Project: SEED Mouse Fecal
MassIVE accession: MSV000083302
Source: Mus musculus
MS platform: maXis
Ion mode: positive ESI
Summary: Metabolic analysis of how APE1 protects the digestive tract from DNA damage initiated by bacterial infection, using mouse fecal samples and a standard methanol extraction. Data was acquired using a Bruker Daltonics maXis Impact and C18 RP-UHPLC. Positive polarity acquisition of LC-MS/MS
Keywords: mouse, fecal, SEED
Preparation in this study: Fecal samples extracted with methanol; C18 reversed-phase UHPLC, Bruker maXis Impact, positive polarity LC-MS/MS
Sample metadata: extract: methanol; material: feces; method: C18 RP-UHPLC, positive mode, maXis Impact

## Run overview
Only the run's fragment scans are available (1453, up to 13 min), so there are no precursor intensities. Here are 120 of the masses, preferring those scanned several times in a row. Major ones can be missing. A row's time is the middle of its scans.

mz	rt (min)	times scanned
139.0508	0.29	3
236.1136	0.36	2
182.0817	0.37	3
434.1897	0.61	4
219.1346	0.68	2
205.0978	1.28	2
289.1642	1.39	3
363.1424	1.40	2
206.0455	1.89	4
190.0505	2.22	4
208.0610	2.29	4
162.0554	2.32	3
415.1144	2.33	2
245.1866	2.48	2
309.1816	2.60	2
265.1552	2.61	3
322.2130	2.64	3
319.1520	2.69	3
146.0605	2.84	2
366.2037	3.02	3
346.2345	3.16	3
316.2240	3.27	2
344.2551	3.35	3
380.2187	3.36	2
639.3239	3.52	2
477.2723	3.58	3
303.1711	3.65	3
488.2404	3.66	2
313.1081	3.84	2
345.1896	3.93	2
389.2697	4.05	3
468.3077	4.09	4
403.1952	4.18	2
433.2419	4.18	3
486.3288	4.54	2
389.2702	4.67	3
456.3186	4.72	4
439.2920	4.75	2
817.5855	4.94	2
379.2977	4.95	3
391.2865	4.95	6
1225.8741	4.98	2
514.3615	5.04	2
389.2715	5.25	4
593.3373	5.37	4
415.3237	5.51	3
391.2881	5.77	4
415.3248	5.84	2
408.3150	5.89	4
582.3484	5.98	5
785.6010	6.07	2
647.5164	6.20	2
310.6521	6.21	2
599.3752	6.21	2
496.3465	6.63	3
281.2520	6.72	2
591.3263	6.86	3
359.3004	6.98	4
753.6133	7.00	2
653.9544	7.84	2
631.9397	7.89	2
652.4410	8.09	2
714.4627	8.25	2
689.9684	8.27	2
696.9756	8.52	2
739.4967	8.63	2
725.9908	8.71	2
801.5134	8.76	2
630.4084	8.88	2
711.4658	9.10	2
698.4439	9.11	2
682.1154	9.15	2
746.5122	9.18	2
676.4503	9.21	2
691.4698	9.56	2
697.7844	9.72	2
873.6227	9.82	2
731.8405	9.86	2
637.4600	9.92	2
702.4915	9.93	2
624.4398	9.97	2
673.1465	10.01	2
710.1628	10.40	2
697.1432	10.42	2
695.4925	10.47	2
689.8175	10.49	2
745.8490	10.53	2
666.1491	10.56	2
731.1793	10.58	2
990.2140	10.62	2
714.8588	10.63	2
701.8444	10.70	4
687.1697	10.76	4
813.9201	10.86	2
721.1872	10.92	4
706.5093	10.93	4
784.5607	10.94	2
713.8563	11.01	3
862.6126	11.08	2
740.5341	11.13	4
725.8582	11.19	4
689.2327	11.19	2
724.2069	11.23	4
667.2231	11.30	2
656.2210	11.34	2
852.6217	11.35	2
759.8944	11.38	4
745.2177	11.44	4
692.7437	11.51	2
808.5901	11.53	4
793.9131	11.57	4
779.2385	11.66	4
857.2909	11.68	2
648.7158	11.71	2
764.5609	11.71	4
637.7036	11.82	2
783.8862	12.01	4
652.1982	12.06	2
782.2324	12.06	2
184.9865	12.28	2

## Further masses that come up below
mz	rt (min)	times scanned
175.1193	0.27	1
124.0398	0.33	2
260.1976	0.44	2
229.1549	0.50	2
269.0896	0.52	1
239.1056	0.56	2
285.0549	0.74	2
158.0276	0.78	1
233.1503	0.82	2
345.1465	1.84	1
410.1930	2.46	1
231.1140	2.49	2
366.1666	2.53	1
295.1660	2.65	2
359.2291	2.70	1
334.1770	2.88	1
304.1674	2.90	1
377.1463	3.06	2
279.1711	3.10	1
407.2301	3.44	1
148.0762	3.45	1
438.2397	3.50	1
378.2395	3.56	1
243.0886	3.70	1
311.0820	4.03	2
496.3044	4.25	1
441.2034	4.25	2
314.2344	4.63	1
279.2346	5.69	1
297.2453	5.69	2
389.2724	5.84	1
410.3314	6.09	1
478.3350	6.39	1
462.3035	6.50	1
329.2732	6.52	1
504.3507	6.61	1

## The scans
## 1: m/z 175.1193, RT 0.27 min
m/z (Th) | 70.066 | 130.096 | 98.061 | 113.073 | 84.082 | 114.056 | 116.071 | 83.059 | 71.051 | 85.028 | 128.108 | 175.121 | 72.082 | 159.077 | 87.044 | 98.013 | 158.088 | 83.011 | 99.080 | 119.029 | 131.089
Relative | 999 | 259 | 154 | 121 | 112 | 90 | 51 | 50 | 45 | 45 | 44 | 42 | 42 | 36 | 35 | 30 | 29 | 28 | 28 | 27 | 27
Likely Arginine, NC(N)=NCCCC(N)C(=O)O (C6H14N4O2, [M+H]+). Estimated probability 0.81. Class: Carboxylic acids and derivatives.
Peaks:
- 175.121 precursor
- 116.071 C5H10NO2+ (*CCCC(N)C(=O)O)
- 114.056 C5H8NO2+ (CH7N3 lost)
- 113.073 C5H9N2O+ (CH6N2O lost)
- 98.061 C5H8NO+ (CH7N3O lost)
- 85.028 C4H5O2+ (C2H10N4 lost)
- 84.082 C5H10N+ (CH5N3O2 lost)
- 70.066 C4H8N+
Ranked candidates for C6H14N4O2 [M+H]+:
- Arginine, NC(N)=NCCCC(N)C(=O)O (0.81)
- none of these (0.19)

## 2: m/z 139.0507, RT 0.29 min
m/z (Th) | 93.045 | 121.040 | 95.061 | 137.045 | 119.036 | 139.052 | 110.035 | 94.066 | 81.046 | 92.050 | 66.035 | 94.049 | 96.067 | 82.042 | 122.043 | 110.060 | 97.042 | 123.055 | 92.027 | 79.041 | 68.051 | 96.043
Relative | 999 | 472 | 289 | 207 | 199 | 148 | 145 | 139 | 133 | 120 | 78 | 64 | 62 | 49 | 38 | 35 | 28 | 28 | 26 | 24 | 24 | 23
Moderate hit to Urocanic acid, O=C(O)C=Cc1cnc[nH]1; C6H6N2O2 as [M+H]+. The formula is firmer than the structure.
Peaks:
- 121.040 C6H5N2O+ (H2O lost)
- 95.061 C5H7N2+ (CO2 lost)
- 93.045 C5H5N2+ (CH2O2 lost)
- 66.035 C4H4N+ (C2H3NO2 lost)

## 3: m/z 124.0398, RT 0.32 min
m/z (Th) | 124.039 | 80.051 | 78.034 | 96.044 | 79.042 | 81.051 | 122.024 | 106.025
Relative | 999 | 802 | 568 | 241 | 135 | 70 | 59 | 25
C6H5NO2, seen as [M+H]+. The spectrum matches nicotinic acid, O=C(O)c1cccnc1 (MSI level 2). The spectrum does not separate it from Isonicotinic acid (O=C(O)c1ccncc1).
Peaks:
- 124.039 precursor
- 96.044 C5H6NO+ (CO lost)
- 80.051 C5H6N+ (CO2 lost)
- 78.034 C5H4N+ (CH2O2 lost)

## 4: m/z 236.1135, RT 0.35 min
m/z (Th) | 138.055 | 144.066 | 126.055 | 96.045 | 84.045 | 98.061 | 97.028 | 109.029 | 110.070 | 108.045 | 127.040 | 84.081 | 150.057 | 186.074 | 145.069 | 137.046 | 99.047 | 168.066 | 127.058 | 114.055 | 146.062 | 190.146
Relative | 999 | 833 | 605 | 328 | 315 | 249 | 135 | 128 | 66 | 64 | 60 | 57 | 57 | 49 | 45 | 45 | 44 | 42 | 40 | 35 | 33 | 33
Tentatively Methyl 2-acetamido-2-deoxy-glucopyranoside, COC1OC(CO)C(O)C(O)C1NC(C)=O (C9H17NO6, [M+H]+). Estimated probability 0.53.
Peaks:
- 168.066 C8H10NO3+
- 150.057 C8H8NO2+
- 144.066 C6H10NO3+ (C3H8O3 lost)
- 138.055 C7H8NO2+
- 137.046 C4H9O5+ (C5H9NO lost)
- 127.040 C6H7O3+
- 126.055 C6H8NO2+
- 109.029 C6H5O2+
- 108.045 C6H6NO+
- 98.061 C5H8NO+
- 97.028 C5H5O2+
- 96.045 C5H6NO+
- 84.081 C5H10N+
- 84.045 C4H6NO+
Ranked candidates for C9H17NO6 [M+H]+:
- Methyl 2-acetamido-2-deoxy-glucopyranoside, COC1OC(CO)C(O)C(O)C1NC(C)=O (0.53)
- COC1C(O)C(CO)OC(O)C1NC(C)=O (0.12)
- none of these (0.35)

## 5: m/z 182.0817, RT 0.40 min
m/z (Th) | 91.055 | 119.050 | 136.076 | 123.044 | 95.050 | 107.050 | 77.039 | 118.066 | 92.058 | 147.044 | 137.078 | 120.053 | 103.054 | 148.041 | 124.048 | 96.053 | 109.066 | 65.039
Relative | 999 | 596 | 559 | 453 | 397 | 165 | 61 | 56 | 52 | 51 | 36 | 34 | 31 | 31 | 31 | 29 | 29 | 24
[M+H]+, C9H11NO3, NC(Cc1ccc(O)cc1)C(=O)O, Tyrosine [level 2]. Class: Organic acids and derivatives > Carboxylic acids and derivatives.
Peaks:
- 147.044 C9H7O2+ (H2O + NH3 lost)
- 136.076 C8H10NO+ tyrosine immonium
- 123.044 C7H7O2+ (C2H5NO lost)
- 119.050 C8H7O+ (CH5NO2 lost)
- 118.066 C8H8N+ (CH2O2 + H2O lost)
- 109.066 C7H9O+ (*Cc1ccc(O)cc1)
- 107.050 C7H7O+ hydroxybenzyl
- 103.054 C8H7+ (CH5NO3 lost)
- 95.050 C6H7O+ (*c1ccc(O)cc1)
- 91.055 C7H7+ benzyl/tropylium
- 77.039 C6H5+ phenyl
- 65.039 C5H5+

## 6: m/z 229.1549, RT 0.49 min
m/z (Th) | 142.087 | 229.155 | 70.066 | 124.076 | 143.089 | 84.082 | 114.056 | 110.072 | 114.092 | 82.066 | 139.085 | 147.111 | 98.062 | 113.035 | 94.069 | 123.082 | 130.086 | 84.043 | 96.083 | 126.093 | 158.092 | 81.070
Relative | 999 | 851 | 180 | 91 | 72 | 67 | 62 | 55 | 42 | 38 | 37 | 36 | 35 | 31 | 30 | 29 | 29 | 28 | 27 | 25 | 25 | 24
Tentatively Tmap, CC(C(=O)N1CCCC1C(=O)[O-])[N+](C)(C)C (C11H21N2O3, [M]+). Estimated probability 0.64.
Peaks:
- 229.155 precursor
- 142.087 C7H12NO2+ (C4H9NO lost)
- 124.076 C7H10NO+
- 114.092 C6H12NO+
- 114.056 C5H8NO2+
- 84.082 C5H10N+
- 70.066 C4H8N+
Ranked candidates:
- Tmap, CC(C(=O)N1CCCC1C(=O)[O-])[N+](C)(C)C as [M]+ (0.64)
- C[N+](C)(C)CCC(=O)N1CCCC1C(=O)O as [M]+ (in silico) (0.03)
- none of these (0.33)

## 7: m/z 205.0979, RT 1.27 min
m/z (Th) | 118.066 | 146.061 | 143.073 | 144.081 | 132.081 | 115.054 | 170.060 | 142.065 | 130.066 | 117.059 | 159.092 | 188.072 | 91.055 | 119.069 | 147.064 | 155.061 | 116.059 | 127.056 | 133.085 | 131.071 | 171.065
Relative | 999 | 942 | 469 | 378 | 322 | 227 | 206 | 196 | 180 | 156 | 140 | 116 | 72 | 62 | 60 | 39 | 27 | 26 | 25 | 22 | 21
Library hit: Tryptophan; C11H12N2O2; [M+H]+; c1(CC(N)C(=O)O)c[nH]c2ccccc12. (Organoheterocyclic compounds / Indoles and derivatives).
Peaks:
- 188.072 C11H10NO2+ (NH3 lost)
- 170.060 C11H8NO+ (H2O + NH3 lost)
- 159.092 C10H11N2+ tryptophan immonium
- 146.061 C9H8NO+ (C2H5NO lost)
- 144.081 C10H10N+ (CH3NO2 lost)
- 143.073 C10H9N+•
- 142.065 C10H8N+ (CH5NO2 lost)
- 132.081 C9H10N+ (*Cc1c[nH]c2ccccc12)
- 130.066 C9H8N+ indolylmethyl (quinolinium)
- 127.056 C10H7+ (CH6N2O2 lost)
- 118.066 C8H8N+ (*c1c[nH]c2ccccc12)
- 117.059 C8H7N+•
- 115.054 C9H7+ (C2H6N2O2 lost)
- 91.055 C7H7+

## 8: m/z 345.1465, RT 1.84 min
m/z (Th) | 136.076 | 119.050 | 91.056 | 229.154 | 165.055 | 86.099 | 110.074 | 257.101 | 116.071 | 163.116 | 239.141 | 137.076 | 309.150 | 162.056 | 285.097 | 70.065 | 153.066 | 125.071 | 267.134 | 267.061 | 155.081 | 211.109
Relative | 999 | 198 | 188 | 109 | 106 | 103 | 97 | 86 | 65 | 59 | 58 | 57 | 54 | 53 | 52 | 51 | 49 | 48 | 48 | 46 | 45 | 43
[M+H]+ of C18H20N2O5; a weak lead is Tyr-Tyr, NC(Cc1ccc(O)cc1)C(=O)NC(Cc1ccc(O)cc1)C(=O)O or something close to it. Estimated probability 0.65. Class: Carboxylic acids and derivatives.
Peaks:
- 211.109 C10H15N2O3+
- 165.055 C9H9O3+
- 162.056 C9H8NO2+
- 153.066 C7H9N2O2+
- 136.076 C8H10NO+
- 125.071 C6H9N2O+
- 119.050 C8H7O+
- 116.071 C5H10NO2+
- 91.056 C7H7+
- 70.065 C4H8N+

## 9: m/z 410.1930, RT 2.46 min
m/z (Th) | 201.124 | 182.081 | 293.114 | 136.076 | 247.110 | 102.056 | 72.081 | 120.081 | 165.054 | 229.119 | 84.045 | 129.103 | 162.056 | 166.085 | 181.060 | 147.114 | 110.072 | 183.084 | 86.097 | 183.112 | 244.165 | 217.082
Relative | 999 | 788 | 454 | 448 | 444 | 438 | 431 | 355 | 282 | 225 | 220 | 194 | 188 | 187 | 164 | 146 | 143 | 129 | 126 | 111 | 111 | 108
[M+H]+ of C19H27N3O7; a weak lead is Glu-Val-Tyr, CC(C)C(NC(=O)C(N)CCC(=O)O)C(=O)NC(Cc1ccc(O)cc1)C(=O)O or something close to it. Estimated probability 0.52.
Peaks:
- 293.114 C14H17N2O5+
- 247.110 C13H15N2O3+
- 244.165 C11H22N3O3+
- 229.119 C10H17N2O4+
- 217.082 C8H13N2O5+
- 201.124 C9H17N2O3+
- 182.081 C9H12NO3+
- 165.054 C7H7N3O2+•
- 162.056 C9H8NO2+
- 147.114 C6H15N2O2+
- 136.076 C8H10NO+
- 129.103 C6H13N2O+
- 120.081 C8H10N+
- 110.072 C5H8N3+
- 102.056 C4H8NO2+
- 86.097 C5H12N+
- 84.045 C4H6NO+
- 72.081 C4H10N+
Ranked candidates for C19H27N3O7 [M+H]+:
- Glu-Val-Tyr, CC(C)C(NC(=O)C(N)CCC(=O)O)C(=O)NC(Cc1ccc(O)cc1)C(=O)O (0.08)
- Val-Glu-Tyr, CC(C)C(N)C(=O)NC(CCC(=O)O)C(=O)NC(Cc1ccc(O)cc1)C(=O)O (0.05)
- none of these (0.87)

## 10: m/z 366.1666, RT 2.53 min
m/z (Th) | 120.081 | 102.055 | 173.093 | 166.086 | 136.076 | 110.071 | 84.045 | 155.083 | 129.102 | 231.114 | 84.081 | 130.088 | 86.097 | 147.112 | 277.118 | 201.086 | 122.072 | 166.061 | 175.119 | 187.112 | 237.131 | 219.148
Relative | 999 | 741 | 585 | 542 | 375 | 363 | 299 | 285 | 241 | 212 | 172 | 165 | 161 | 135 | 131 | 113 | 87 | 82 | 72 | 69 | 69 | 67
[M+H]+ of C17H23N3O6; a weak lead is Ala-Phe-Glu, CC(N)C(=O)NC(Cc1ccccc1)C(=O)NC(CCC(=O)O)C(=O)O or something close to it. Estimated probability 0.52.
Peaks:
- 277.118 C14H17N2O4+ (C3H7NO2 lost)
- 231.114 C13H15N2O2+
- 187.112 C13H15O+
- 173.093 C7H13N2O3+
- 166.086 C9H12NO2+
- 166.061 C7H8N3O2+
- 155.083 C7H11N2O2+
- 136.076 C8H10NO+
- 130.088 C6H12NO2+
- 129.102 C6H13N2O+
- 122.072 C6H8N3+
- 120.081 C8H10N+
- 110.071 C5H8N3+
- 102.055 C4H8NO2+
- 86.097 C5H12N+
- 84.081 C5H10N+
- 84.045 C4H6NO+

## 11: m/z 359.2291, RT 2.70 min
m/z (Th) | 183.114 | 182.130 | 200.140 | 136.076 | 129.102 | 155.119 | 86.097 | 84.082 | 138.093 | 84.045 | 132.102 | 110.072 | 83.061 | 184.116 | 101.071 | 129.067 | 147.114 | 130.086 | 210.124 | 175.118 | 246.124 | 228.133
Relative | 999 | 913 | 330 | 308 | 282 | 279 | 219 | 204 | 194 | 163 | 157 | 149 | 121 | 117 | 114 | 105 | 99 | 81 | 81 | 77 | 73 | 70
[M+H]+ of C16H30N4O5; a weak lead is Gln-Val-Leu, CC(C)CC(NC(=O)C(NC(=O)C(N)CCC(N)=O)C(C)C)C(=O)O or something close to it. Estimated probability 0.52.
Peaks:
- 246.124 C13H16N3O2+
- 210.124 C10H16N3O2+
- 200.140 C9H18N3O2+
- 183.114 C9H15N2O2+
- 182.130 C9H16N3O+
- 155.119 C8H15N2O+
- 147.114 C6H15N2O2+
- 138.093 C8H12NO+
- 136.076 C8H10NO+
- 132.102 C6H14NO2+
- 129.102 C6H13N2O+
- 129.067 C5H9N2O2+
- 110.072 C5H8N3+
- 101.071 C4H9N2O+
- 86.097 C5H12N+
- 84.082 C5H10N+
- 84.045 C4H6NO+
- 83.061 C4H7N2+
Ranked candidates for C16H30N4O5 [M+H]+:
- Gln-Val-Leu, CC(C)CC(NC(=O)C(NC(=O)C(N)CCC(N)=O)C(C)C)C(=O)O (0.37)
- Gln-Val-Ile, CCC(C)C(NC(=O)C(NC(=O)C(N)CCC(N)=O)C(C)C)C(=O)O (0.11)
- none of these (0.52)

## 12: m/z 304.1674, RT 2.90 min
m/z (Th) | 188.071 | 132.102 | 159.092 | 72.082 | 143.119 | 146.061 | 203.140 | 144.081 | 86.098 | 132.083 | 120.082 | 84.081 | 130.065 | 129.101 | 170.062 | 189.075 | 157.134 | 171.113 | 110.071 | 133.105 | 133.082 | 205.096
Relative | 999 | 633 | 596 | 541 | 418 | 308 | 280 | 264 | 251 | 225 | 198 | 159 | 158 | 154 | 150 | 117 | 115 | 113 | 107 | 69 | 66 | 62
[M+H]+ of C16H21N3O3; probably Val-trp, CC(C)C(N)C(=O)NC(Cc1c[nH]c2ccccc12)C(=O)O or a near isomer. Estimated probability 0.70. Class: Carboxylic acids and derivatives.
Peaks:
- 188.071 C11H10NO2+
- 171.113 C8H15N2O2+
- 170.062 C11H8NO+
- 159.092 C10H11N2+
- 157.134 C8H17N2O+
- 146.061 C9H8NO+
- 144.081 C10H10N+
- 143.119 C7H15N2O+
- 132.102 C6H14NO2+
- 130.065 C9H8N+
- 120.082 C8H10N+
- 86.098 C5H12N+
- 84.081 C5H10N+
- 72.082 C4H10N+

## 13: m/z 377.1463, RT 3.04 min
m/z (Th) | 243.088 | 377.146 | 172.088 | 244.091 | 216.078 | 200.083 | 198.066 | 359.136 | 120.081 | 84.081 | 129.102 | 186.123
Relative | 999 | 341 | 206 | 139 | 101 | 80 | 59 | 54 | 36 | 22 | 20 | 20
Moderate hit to Riboflavin, Cc1cc2nc3c(=O)[nH]c(=O)nc-3n(CC(O)C(O)C(O)CO)c2cc1C; C17H20N4O6 as [M+H]+. The formula is firmer than the structure.
Peaks:
- 377.146 precursor
- 359.136 C17H19N4O5+ (H2O lost)
- 200.083 C11H10N3O+
- 198.066 C11H8N3O+
- 172.088 C10H10N3+

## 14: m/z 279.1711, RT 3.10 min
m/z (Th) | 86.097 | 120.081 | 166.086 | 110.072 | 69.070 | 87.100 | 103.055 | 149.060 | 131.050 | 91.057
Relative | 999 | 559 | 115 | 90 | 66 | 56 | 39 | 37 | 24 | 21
[M+H]+, C15H22N2O3, CC(C)CC(N)C(=O)NC(Cc1ccccc1)C(=O)O, H-Leu-Phe-OH [level 2] Isomers are not excluded. Class: Organic acids and derivatives / Carboxylic acids and derivatives.
Peaks:
- 166.086 C9H12NO2+
- 120.081 C8H10N+
- 86.097 C5H12N+
- 69.070 C5H9+

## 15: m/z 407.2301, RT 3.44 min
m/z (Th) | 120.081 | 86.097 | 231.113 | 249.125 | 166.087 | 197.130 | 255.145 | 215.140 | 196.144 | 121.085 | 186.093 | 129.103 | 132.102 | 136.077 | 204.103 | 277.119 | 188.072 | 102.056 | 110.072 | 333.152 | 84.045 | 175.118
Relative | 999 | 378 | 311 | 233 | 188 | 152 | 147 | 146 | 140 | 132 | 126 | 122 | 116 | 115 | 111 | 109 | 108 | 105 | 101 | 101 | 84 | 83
[M+H]+ of C20H30N4O5; a weak lead is Gln-Leu-Phe, CC(C)CC(NC(=O)C(N)CCC(N)=O)C(=O)NC(Cc1ccccc1)C(=O)O or something close to it. Estimated probability 0.52. Class: Polypeptides.
Peaks:
- 277.119 C14H17N2O4+
- 255.145 C11H19N4O3+
- 249.125 C13H17N2O3+
- 231.113 C13H15N2O2+
- 215.140 C10H19N2O3+
- 204.103 C12H14NO2+
- 197.130 C10H17N2O2+
- 196.144 C10H18N3O+
- 188.072 C11H10NO2+
- 186.093 C12H12NO+
- 166.087 C9H12NO2+
- 136.077 C8H10NO+
- 132.102 C6H14NO2+
- 129.103 C6H13N2O+
- 120.081 C8H10N+
- 110.072 C5H8N3+
- 102.056 C4H8NO2+
- 86.097 C5H12N+
- 84.045 C4H6NO+

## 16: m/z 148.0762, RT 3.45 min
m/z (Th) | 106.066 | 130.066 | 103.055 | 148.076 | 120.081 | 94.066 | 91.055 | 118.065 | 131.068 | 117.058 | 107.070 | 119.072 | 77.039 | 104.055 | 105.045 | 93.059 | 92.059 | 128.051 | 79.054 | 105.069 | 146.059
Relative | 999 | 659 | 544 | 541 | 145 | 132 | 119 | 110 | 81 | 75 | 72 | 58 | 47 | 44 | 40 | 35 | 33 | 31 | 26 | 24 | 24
Likely O=C1CCc2ccccc2N1 (C9H9NO, [M+H]+). Estimated probability 0.73.
Peaks:
- 148.076 precursor
- 130.066 C9H8N+ (H2O lost)
- 120.081 C8H10N+ (CO lost)
- 118.065 C8H8N+ (CH2O lost)
- 106.066 C7H8N+ (C2H2O lost)
- 103.055 C8H7+ (CH3NO lost)
- 94.066 C6H8N+ (C3H2O lost)
- 91.055 C7H7+ benzyl/tropylium
- 77.039 C6H5+ phenyl
Ranked candidates for C9H9NO [M+H]+:
- O=C1CCc2ccccc2N1 (0.73)
- 1,4-dihydroquinolin-3-ol, OC1=CNc2ccccc2C1 (0.05)
- none of these (0.22)

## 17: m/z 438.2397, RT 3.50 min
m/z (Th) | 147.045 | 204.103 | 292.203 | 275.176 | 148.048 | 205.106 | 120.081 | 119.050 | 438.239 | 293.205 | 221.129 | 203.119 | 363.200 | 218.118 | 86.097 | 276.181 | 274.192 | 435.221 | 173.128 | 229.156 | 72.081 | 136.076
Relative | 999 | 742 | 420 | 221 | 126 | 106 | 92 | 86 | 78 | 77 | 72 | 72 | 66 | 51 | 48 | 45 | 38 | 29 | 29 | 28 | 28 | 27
Level 3: C25H31N3O4 | [M+H]+ | Dicoumaroyl Spermidine or isomer | c1cc(C=CC(=O)NCCCNCCCCNC(=O)C=Cc2ccc(O)cc2)ccc1O.
Peaks:
- 438.239 precursor
- 292.203 C16H26N3O2+
- 275.176 C16H23N2O2+
- 274.192 C16H24N3O+
- 221.129 C12H17N2O2+
- 204.103 C12H14NO2+
- 203.119 C12H15N2O+
- 147.045 C9H7O2+
- 119.050 C8H7O+
- 72.081 C4H10N+

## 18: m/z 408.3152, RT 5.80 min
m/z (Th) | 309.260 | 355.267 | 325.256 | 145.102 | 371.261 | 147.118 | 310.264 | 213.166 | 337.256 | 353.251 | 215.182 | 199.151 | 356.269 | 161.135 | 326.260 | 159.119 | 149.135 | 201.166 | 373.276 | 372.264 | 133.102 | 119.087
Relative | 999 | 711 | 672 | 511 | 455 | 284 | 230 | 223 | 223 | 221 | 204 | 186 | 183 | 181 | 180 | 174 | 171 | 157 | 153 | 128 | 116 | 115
[M+NH4]+ of C24H38O4; probably 12-Ketolithocholic acid, CC(CCC(=O)O)C1CCC2C3CCC4CC(O)CCC4(C)C3CC(=O)C12C or a near isomer. Estimated probability 0.87.
Peaks:
- 373.276 C24H37O3+ (H2O + NH3 lost)
- 355.267 C24H35O2+ (2 H2O + NH3 lost)
- 337.256 C24H33O+
- 325.256 C23H33O+
- 309.260 C23H33+
- 215.182 C16H23+
- 213.166 C16H21+
- 201.166 C15H21+
- 147.118 C11H15+
- 145.102 C11H13+
- 133.102 C10H13+
- 119.087 C9H11+
Ranked candidates for C24H38O4 [M+NH4]+:
- 12-Ketolithocholic acid, CC(CCC(=O)O)C1CCC2C3CCC4CC(O)CCC4(C)C3CC(=O)C12C (0.40)
- 7alpha-hydroxy-3-oxo-5beta-cholan-24-oate, CC(CCC(=O)O)C1CCC2C3C(O)CC4CC(=O)CCC4(C)C3CCC12C (0.08)
- 7beta-Hydroxy-12-oxo-5beta-cholan-24-oic Acid, CC(CCC(=O)O)C1CCC2C3C(O)CC4CCCCC4(C)C3CC(=O)C12C (0.05)
- CC(CCC(=O)O)C1CCC2C3CC(=O)C4CC(O)CCC4(C)C3CCC12C (0.03)
- none of these (0.44)

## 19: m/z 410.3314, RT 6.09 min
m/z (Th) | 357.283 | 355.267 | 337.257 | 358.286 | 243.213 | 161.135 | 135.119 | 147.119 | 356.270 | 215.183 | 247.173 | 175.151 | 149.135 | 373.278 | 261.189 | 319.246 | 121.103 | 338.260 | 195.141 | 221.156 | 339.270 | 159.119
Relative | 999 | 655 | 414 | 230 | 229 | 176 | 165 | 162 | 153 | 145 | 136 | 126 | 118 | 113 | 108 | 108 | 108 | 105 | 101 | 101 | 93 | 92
Deoxycholic acid, CC(CCC(=O)O)C1CCC2C3CCC4CC(O)CCC4(C)C3CC(O)C12C or a close isomer (C24H40O4, [M+NH4]+). Much of the strong signal is not assigned to this ion.

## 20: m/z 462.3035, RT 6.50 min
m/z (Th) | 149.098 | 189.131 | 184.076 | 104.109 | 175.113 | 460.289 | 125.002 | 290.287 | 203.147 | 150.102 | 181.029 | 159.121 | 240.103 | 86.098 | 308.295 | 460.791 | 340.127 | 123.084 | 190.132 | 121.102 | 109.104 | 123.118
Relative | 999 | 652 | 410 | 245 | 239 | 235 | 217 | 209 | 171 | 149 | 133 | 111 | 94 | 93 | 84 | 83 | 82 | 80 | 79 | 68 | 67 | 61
A weak lead: LPE O-18:3, C23H44NO6P, [M+H]+. This scan alone may not settle the call. Estimated probability 0.67.
Peaks:
- 308.295 C20H38NO+
- 290.287 C20H36N+
- 184.076 C12H10NO+
- 175.113 C12H15O+
- 149.098 C10H13O+
- 123.118 C9H15+
- 121.102 C9H13+
- 86.098 C5H12N+

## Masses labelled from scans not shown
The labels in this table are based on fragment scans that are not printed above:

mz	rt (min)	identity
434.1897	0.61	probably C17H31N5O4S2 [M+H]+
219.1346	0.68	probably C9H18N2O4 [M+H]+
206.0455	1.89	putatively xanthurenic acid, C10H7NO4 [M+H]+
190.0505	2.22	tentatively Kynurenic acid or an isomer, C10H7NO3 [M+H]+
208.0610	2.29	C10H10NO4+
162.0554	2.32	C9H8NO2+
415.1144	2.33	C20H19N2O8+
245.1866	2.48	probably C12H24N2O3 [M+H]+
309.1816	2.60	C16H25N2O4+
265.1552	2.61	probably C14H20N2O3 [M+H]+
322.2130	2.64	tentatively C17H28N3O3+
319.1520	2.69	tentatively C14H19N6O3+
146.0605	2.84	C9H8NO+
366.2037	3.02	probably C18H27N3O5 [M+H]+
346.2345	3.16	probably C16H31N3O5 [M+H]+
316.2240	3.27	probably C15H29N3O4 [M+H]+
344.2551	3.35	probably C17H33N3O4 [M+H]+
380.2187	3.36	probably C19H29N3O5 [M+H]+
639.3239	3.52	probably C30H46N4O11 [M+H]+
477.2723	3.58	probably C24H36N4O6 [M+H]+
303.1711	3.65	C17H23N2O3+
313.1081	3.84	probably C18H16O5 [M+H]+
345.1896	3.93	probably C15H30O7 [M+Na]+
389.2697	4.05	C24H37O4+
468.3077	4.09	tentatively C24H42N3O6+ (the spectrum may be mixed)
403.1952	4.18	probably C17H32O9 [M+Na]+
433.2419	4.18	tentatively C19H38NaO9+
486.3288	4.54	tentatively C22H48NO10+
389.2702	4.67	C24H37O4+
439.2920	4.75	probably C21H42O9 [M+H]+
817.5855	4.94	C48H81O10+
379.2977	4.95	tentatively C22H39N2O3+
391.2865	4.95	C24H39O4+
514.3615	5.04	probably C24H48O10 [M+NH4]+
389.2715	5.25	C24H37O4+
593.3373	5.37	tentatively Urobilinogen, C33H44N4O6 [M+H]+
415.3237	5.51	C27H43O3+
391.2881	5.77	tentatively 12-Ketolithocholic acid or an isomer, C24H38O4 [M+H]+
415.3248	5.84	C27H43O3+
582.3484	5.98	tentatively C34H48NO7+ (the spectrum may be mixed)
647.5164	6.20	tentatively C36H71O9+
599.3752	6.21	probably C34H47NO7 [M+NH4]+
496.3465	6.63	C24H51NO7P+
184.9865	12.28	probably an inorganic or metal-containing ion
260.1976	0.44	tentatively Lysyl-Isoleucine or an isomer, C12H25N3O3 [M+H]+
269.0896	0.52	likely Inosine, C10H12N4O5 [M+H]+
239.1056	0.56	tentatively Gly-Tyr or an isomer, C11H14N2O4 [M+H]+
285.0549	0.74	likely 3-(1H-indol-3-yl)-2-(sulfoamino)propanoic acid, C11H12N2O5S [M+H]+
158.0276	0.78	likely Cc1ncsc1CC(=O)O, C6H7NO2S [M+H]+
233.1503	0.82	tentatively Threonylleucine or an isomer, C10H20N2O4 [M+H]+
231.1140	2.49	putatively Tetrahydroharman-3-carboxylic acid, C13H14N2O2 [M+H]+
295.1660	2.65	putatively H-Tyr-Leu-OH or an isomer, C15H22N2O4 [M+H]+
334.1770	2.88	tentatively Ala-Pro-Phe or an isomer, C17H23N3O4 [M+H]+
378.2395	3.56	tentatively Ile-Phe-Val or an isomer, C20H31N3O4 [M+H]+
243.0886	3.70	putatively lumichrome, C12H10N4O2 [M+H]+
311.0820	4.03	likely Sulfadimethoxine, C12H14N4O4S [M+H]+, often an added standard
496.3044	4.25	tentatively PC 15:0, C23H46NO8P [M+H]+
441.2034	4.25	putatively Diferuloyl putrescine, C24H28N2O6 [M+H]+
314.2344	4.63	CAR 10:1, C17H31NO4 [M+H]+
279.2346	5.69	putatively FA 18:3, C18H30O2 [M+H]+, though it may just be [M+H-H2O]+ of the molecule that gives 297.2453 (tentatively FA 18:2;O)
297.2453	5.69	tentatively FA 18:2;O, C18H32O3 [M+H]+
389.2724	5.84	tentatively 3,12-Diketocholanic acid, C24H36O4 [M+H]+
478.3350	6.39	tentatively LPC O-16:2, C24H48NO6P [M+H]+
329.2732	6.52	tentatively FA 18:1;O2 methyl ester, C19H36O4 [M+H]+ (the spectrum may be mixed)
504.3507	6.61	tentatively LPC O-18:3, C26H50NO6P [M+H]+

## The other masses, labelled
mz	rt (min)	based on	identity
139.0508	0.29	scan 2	tentatively Urocanic acid or an isomer, C6H6N2O2 [M+H]+
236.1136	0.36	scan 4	tentatively Methyl 2-acetamido-2-deoxy-glucopyranoside, C9H17NO6 [M+H]+
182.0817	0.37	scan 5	putatively Tyrosine, C9H11NO3 [M+H]+
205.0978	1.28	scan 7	putatively Tryptophan, C11H12N2O2 [M+H]+
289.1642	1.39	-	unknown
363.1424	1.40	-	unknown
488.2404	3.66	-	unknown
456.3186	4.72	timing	probably [M+NH4]+ of the molecule that gives 439.2920 (C21H42O9)
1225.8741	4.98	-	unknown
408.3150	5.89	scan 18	likely 12-Ketolithocholic acid or an isomer, C24H38O4 [M+NH4]+
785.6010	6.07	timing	probably [2M+H]+ of the molecule that gives 410.3314 (likely Deoxycholic acid or an isomer)
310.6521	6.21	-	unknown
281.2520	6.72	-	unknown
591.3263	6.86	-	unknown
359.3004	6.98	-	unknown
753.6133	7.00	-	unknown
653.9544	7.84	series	probably a PEG-type polymer or detergent, in a series 44.026 Da apart in neutral mass
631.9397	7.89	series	probably a PEG-type polymer or detergent, in a series 44.026 Da apart in neutral mass
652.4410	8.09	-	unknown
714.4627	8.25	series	probably a PEG-type polymer or detergent, in a series 44.026 Da apart in neutral mass
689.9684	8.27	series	probably a PEG-type polymer or detergent, in a series 44.026 Da apart in neutral mass
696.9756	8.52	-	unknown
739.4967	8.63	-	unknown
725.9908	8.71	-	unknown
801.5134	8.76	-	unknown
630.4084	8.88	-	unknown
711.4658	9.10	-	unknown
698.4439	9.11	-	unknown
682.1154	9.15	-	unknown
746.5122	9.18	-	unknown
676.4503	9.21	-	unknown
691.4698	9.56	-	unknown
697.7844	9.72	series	probably a PEG-type polymer or detergent, in a series 44.026 Da apart in neutral mass
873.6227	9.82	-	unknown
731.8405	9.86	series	probably a PEG-type polymer or detergent, in a series 44.026 Da apart in neutral mass
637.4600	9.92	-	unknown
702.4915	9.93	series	probably a PEG-type polymer or detergent, in a series 44.026 Da apart in neutral mass
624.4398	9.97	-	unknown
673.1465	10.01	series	probably a PEG-type polymer or detergent, in a series 44.026 Da apart in neutral mass
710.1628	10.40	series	probably a PEG-type polymer or detergent, in a series 44.026 Da apart in neutral mass
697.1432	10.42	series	probably a PEG-type polymer or detergent, in a series 44.026 Da apart in neutral mass
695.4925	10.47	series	probably a PEG-type polymer or detergent, in a series 44.026 Da apart in neutral mass
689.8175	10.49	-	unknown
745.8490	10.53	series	probably a PEG-type polymer or detergent, in a series 44.026 Da apart in neutral mass
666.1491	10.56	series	probably a PEG-type polymer or detergent, in a series 44.026 Da apart in neutral mass
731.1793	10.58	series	probably a PEG-type polymer or detergent, in a series 44.026 Da apart in neutral mass
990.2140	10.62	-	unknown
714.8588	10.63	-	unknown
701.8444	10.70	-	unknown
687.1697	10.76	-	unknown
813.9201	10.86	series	probably a PEG-type polymer or detergent, in a series 44.026 Da apart in neutral mass
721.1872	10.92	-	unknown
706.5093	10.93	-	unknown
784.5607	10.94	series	probably a PEG-type polymer or detergent, in a series 44.026 Da apart in neutral mass
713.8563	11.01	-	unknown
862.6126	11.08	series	probably a PEG-type polymer or detergent, in a series 44.026 Da apart in neutral mass
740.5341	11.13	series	probably a PEG-type polymer or detergent, in a series 44.026 Da apart in neutral mass
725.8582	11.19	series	probably a PEG-type polymer or detergent, in a series 44.026 Da apart in neutral mass
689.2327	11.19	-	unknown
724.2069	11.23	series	probably a PEG-type polymer or detergent, in a series 44.026 Da apart in neutral mass
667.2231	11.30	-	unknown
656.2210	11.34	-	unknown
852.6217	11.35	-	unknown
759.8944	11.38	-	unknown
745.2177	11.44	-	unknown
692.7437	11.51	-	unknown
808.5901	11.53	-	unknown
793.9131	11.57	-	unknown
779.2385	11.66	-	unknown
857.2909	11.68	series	probably a PEG-type polymer or detergent, in a series 44.026 Da apart in neutral mass
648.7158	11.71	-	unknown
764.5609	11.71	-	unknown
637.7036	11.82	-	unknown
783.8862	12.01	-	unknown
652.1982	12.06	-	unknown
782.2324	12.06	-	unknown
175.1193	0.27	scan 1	likely Arginine, C6H14N4O2 [M+H]+
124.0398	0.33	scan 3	putatively nicotinic acid or an isomer, C6H5NO2 [M+H]+
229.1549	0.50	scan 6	tentatively Tmap, C11H21N2O3 [M]+
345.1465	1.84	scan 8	tentatively Tyr-Tyr or an isomer, C18H20N2O5 [M+H]+
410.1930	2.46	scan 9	tentatively Glu-Val-Tyr or an isomer, C19H27N3O7 [M+H]+
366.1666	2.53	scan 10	tentatively Ala-Phe-Glu or an isomer, C17H23N3O6 [M+H]+
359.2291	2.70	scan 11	tentatively Gln-Val-Leu or an isomer, C16H30N4O5 [M+H]+
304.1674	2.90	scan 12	likely Val-trp or an isomer, C16H21N3O3 [M+H]+
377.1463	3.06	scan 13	tentatively Riboflavin or an isomer, C17H20N4O6 [M+H]+
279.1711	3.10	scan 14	putatively H-Leu-Phe-OH or an isomer, C15H22N2O3 [M+H]+
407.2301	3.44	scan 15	tentatively Gln-Leu-Phe or an isomer, C20H30N4O5 [M+H]+
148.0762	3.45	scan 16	likely O=C1CCc2ccccc2N1, C9H9NO [M+H]+
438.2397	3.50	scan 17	tentatively Dicoumaroyl Spermidine or an isomer, C25H31N3O4 [M+H]+
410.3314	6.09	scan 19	likely Deoxycholic acid or an isomer, C24H40O4 [M+NH4]+ (the spectrum may be mixed)
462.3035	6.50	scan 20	tentatively LPE O-18:3, C23H44NO6P [M+H]+

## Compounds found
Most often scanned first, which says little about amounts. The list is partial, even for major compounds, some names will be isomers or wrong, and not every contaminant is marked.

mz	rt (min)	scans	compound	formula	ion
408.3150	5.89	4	likely 12-Ketolithocholic acid or an isomer	C24H38O4	[M+NH4]+
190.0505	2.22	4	tentatively Kynurenic acid or an isomer	C10H7NO3	[M+H]+
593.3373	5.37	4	tentatively Urobilinogen	C33H44N4O6	[M+H]+
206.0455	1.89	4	putatively xanthurenic acid	C10H7NO4	[M+H]+
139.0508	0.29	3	tentatively Urocanic acid or an isomer	C6H6N2O2	[M+H]+
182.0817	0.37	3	putatively Tyrosine	C9H11NO3	[M+H]+
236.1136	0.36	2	tentatively Methyl 2-acetamido-2-deoxy-glucopyranoside	C9H17NO6	[M+H]+
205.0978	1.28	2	putatively Tryptophan	C11H12N2O2	[M+H]+
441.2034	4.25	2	putatively Diferuloyl putrescine	C24H28N2O6	[M+H]+
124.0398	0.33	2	putatively nicotinic acid or an isomer	C6H5NO2	[M+H]+
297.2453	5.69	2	tentatively FA 18:2;O	C18H32O3	[M+H]+
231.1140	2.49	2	putatively Tetrahydroharman-3-carboxylic acid	C13H14N2O2	[M+H]+
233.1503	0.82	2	tentatively Threonylleucine or an isomer	C10H20N2O4	[M+H]+
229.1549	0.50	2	tentatively Tmap	C11H21N2O3	[M]+
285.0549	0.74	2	likely 3-(1H-indol-3-yl)-2-(sulfoamino)propanoic acid	C11H12N2O5S	[M+H]+
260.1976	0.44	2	tentatively Lysyl-Isoleucine or an isomer	C12H25N3O3	[M+H]+
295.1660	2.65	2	putatively H-Tyr-Leu-OH or an isomer	C15H22N2O4	[M+H]+
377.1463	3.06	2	tentatively Riboflavin or an isomer	C17H20N4O6	[M+H]+
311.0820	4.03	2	likely Sulfadimethoxine, often an added standard	C12H14N4O4S	[M+H]+
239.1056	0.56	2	tentatively Gly-Tyr or an isomer	C11H14N2O4	[M+H]+
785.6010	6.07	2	likely Deoxycholic acid or an isomer (the spectrum may be mixed)	C24H40O4	probably [2M+H]+
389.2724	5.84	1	tentatively 3,12-Diketocholanic acid	C24H36O4	[M+H]+
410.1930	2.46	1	tentatively Glu-Val-Tyr or an isomer	C19H27N3O7	[M+H]+
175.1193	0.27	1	likely Arginine	C6H14N4O2	[M+H]+
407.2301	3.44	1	tentatively Gln-Leu-Phe or an isomer	C20H30N4O5	[M+H]+
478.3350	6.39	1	tentatively LPC O-16:2	C24H48NO6P	[M+H]+
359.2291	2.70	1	tentatively Gln-Val-Leu or an isomer	C16H30N4O5	[M+H]+
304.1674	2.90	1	likely Val-trp or an isomer	C16H21N3O3	[M+H]+
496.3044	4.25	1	tentatively PC 15:0	C23H46NO8P	[M+H]+
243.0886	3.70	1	putatively lumichrome	C12H10N4O2	[M+H]+
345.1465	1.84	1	tentatively Tyr-Tyr or an isomer	C18H20N2O5	[M+H]+
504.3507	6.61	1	tentatively LPC O-18:3	C26H50NO6P	[M+H]+
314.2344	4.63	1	CAR 10:1	C17H31NO4	[M+H]+
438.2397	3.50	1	tentatively Dicoumaroyl Spermidine or an isomer	C25H31N3O4	[M+H]+
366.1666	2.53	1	tentatively Ala-Phe-Glu or an isomer	C17H23N3O6	[M+H]+
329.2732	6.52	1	tentatively FA 18:1;O2 methyl ester (the spectrum may be mixed)	C19H36O4	[M+H]+
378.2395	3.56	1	tentatively Ile-Phe-Val or an isomer	C20H31N3O4	[M+H]+
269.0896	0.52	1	likely Inosine	C10H12N4O5	[M+H]+
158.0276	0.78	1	likely Cc1ncsc1CC(=O)O	C6H7NO2S	[M+H]+
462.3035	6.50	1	tentatively LPE O-18:3	C23H44NO6P	[M+H]+
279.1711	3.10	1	putatively H-Leu-Phe-OH or an isomer	C15H22N2O3	[M+H]+
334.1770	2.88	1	tentatively Ala-Pro-Phe or an isomer	C17H23N3O4	[M+H]+
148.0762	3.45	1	likely O=C1CCc2ccccc2N1	C9H9NO	[M+H]+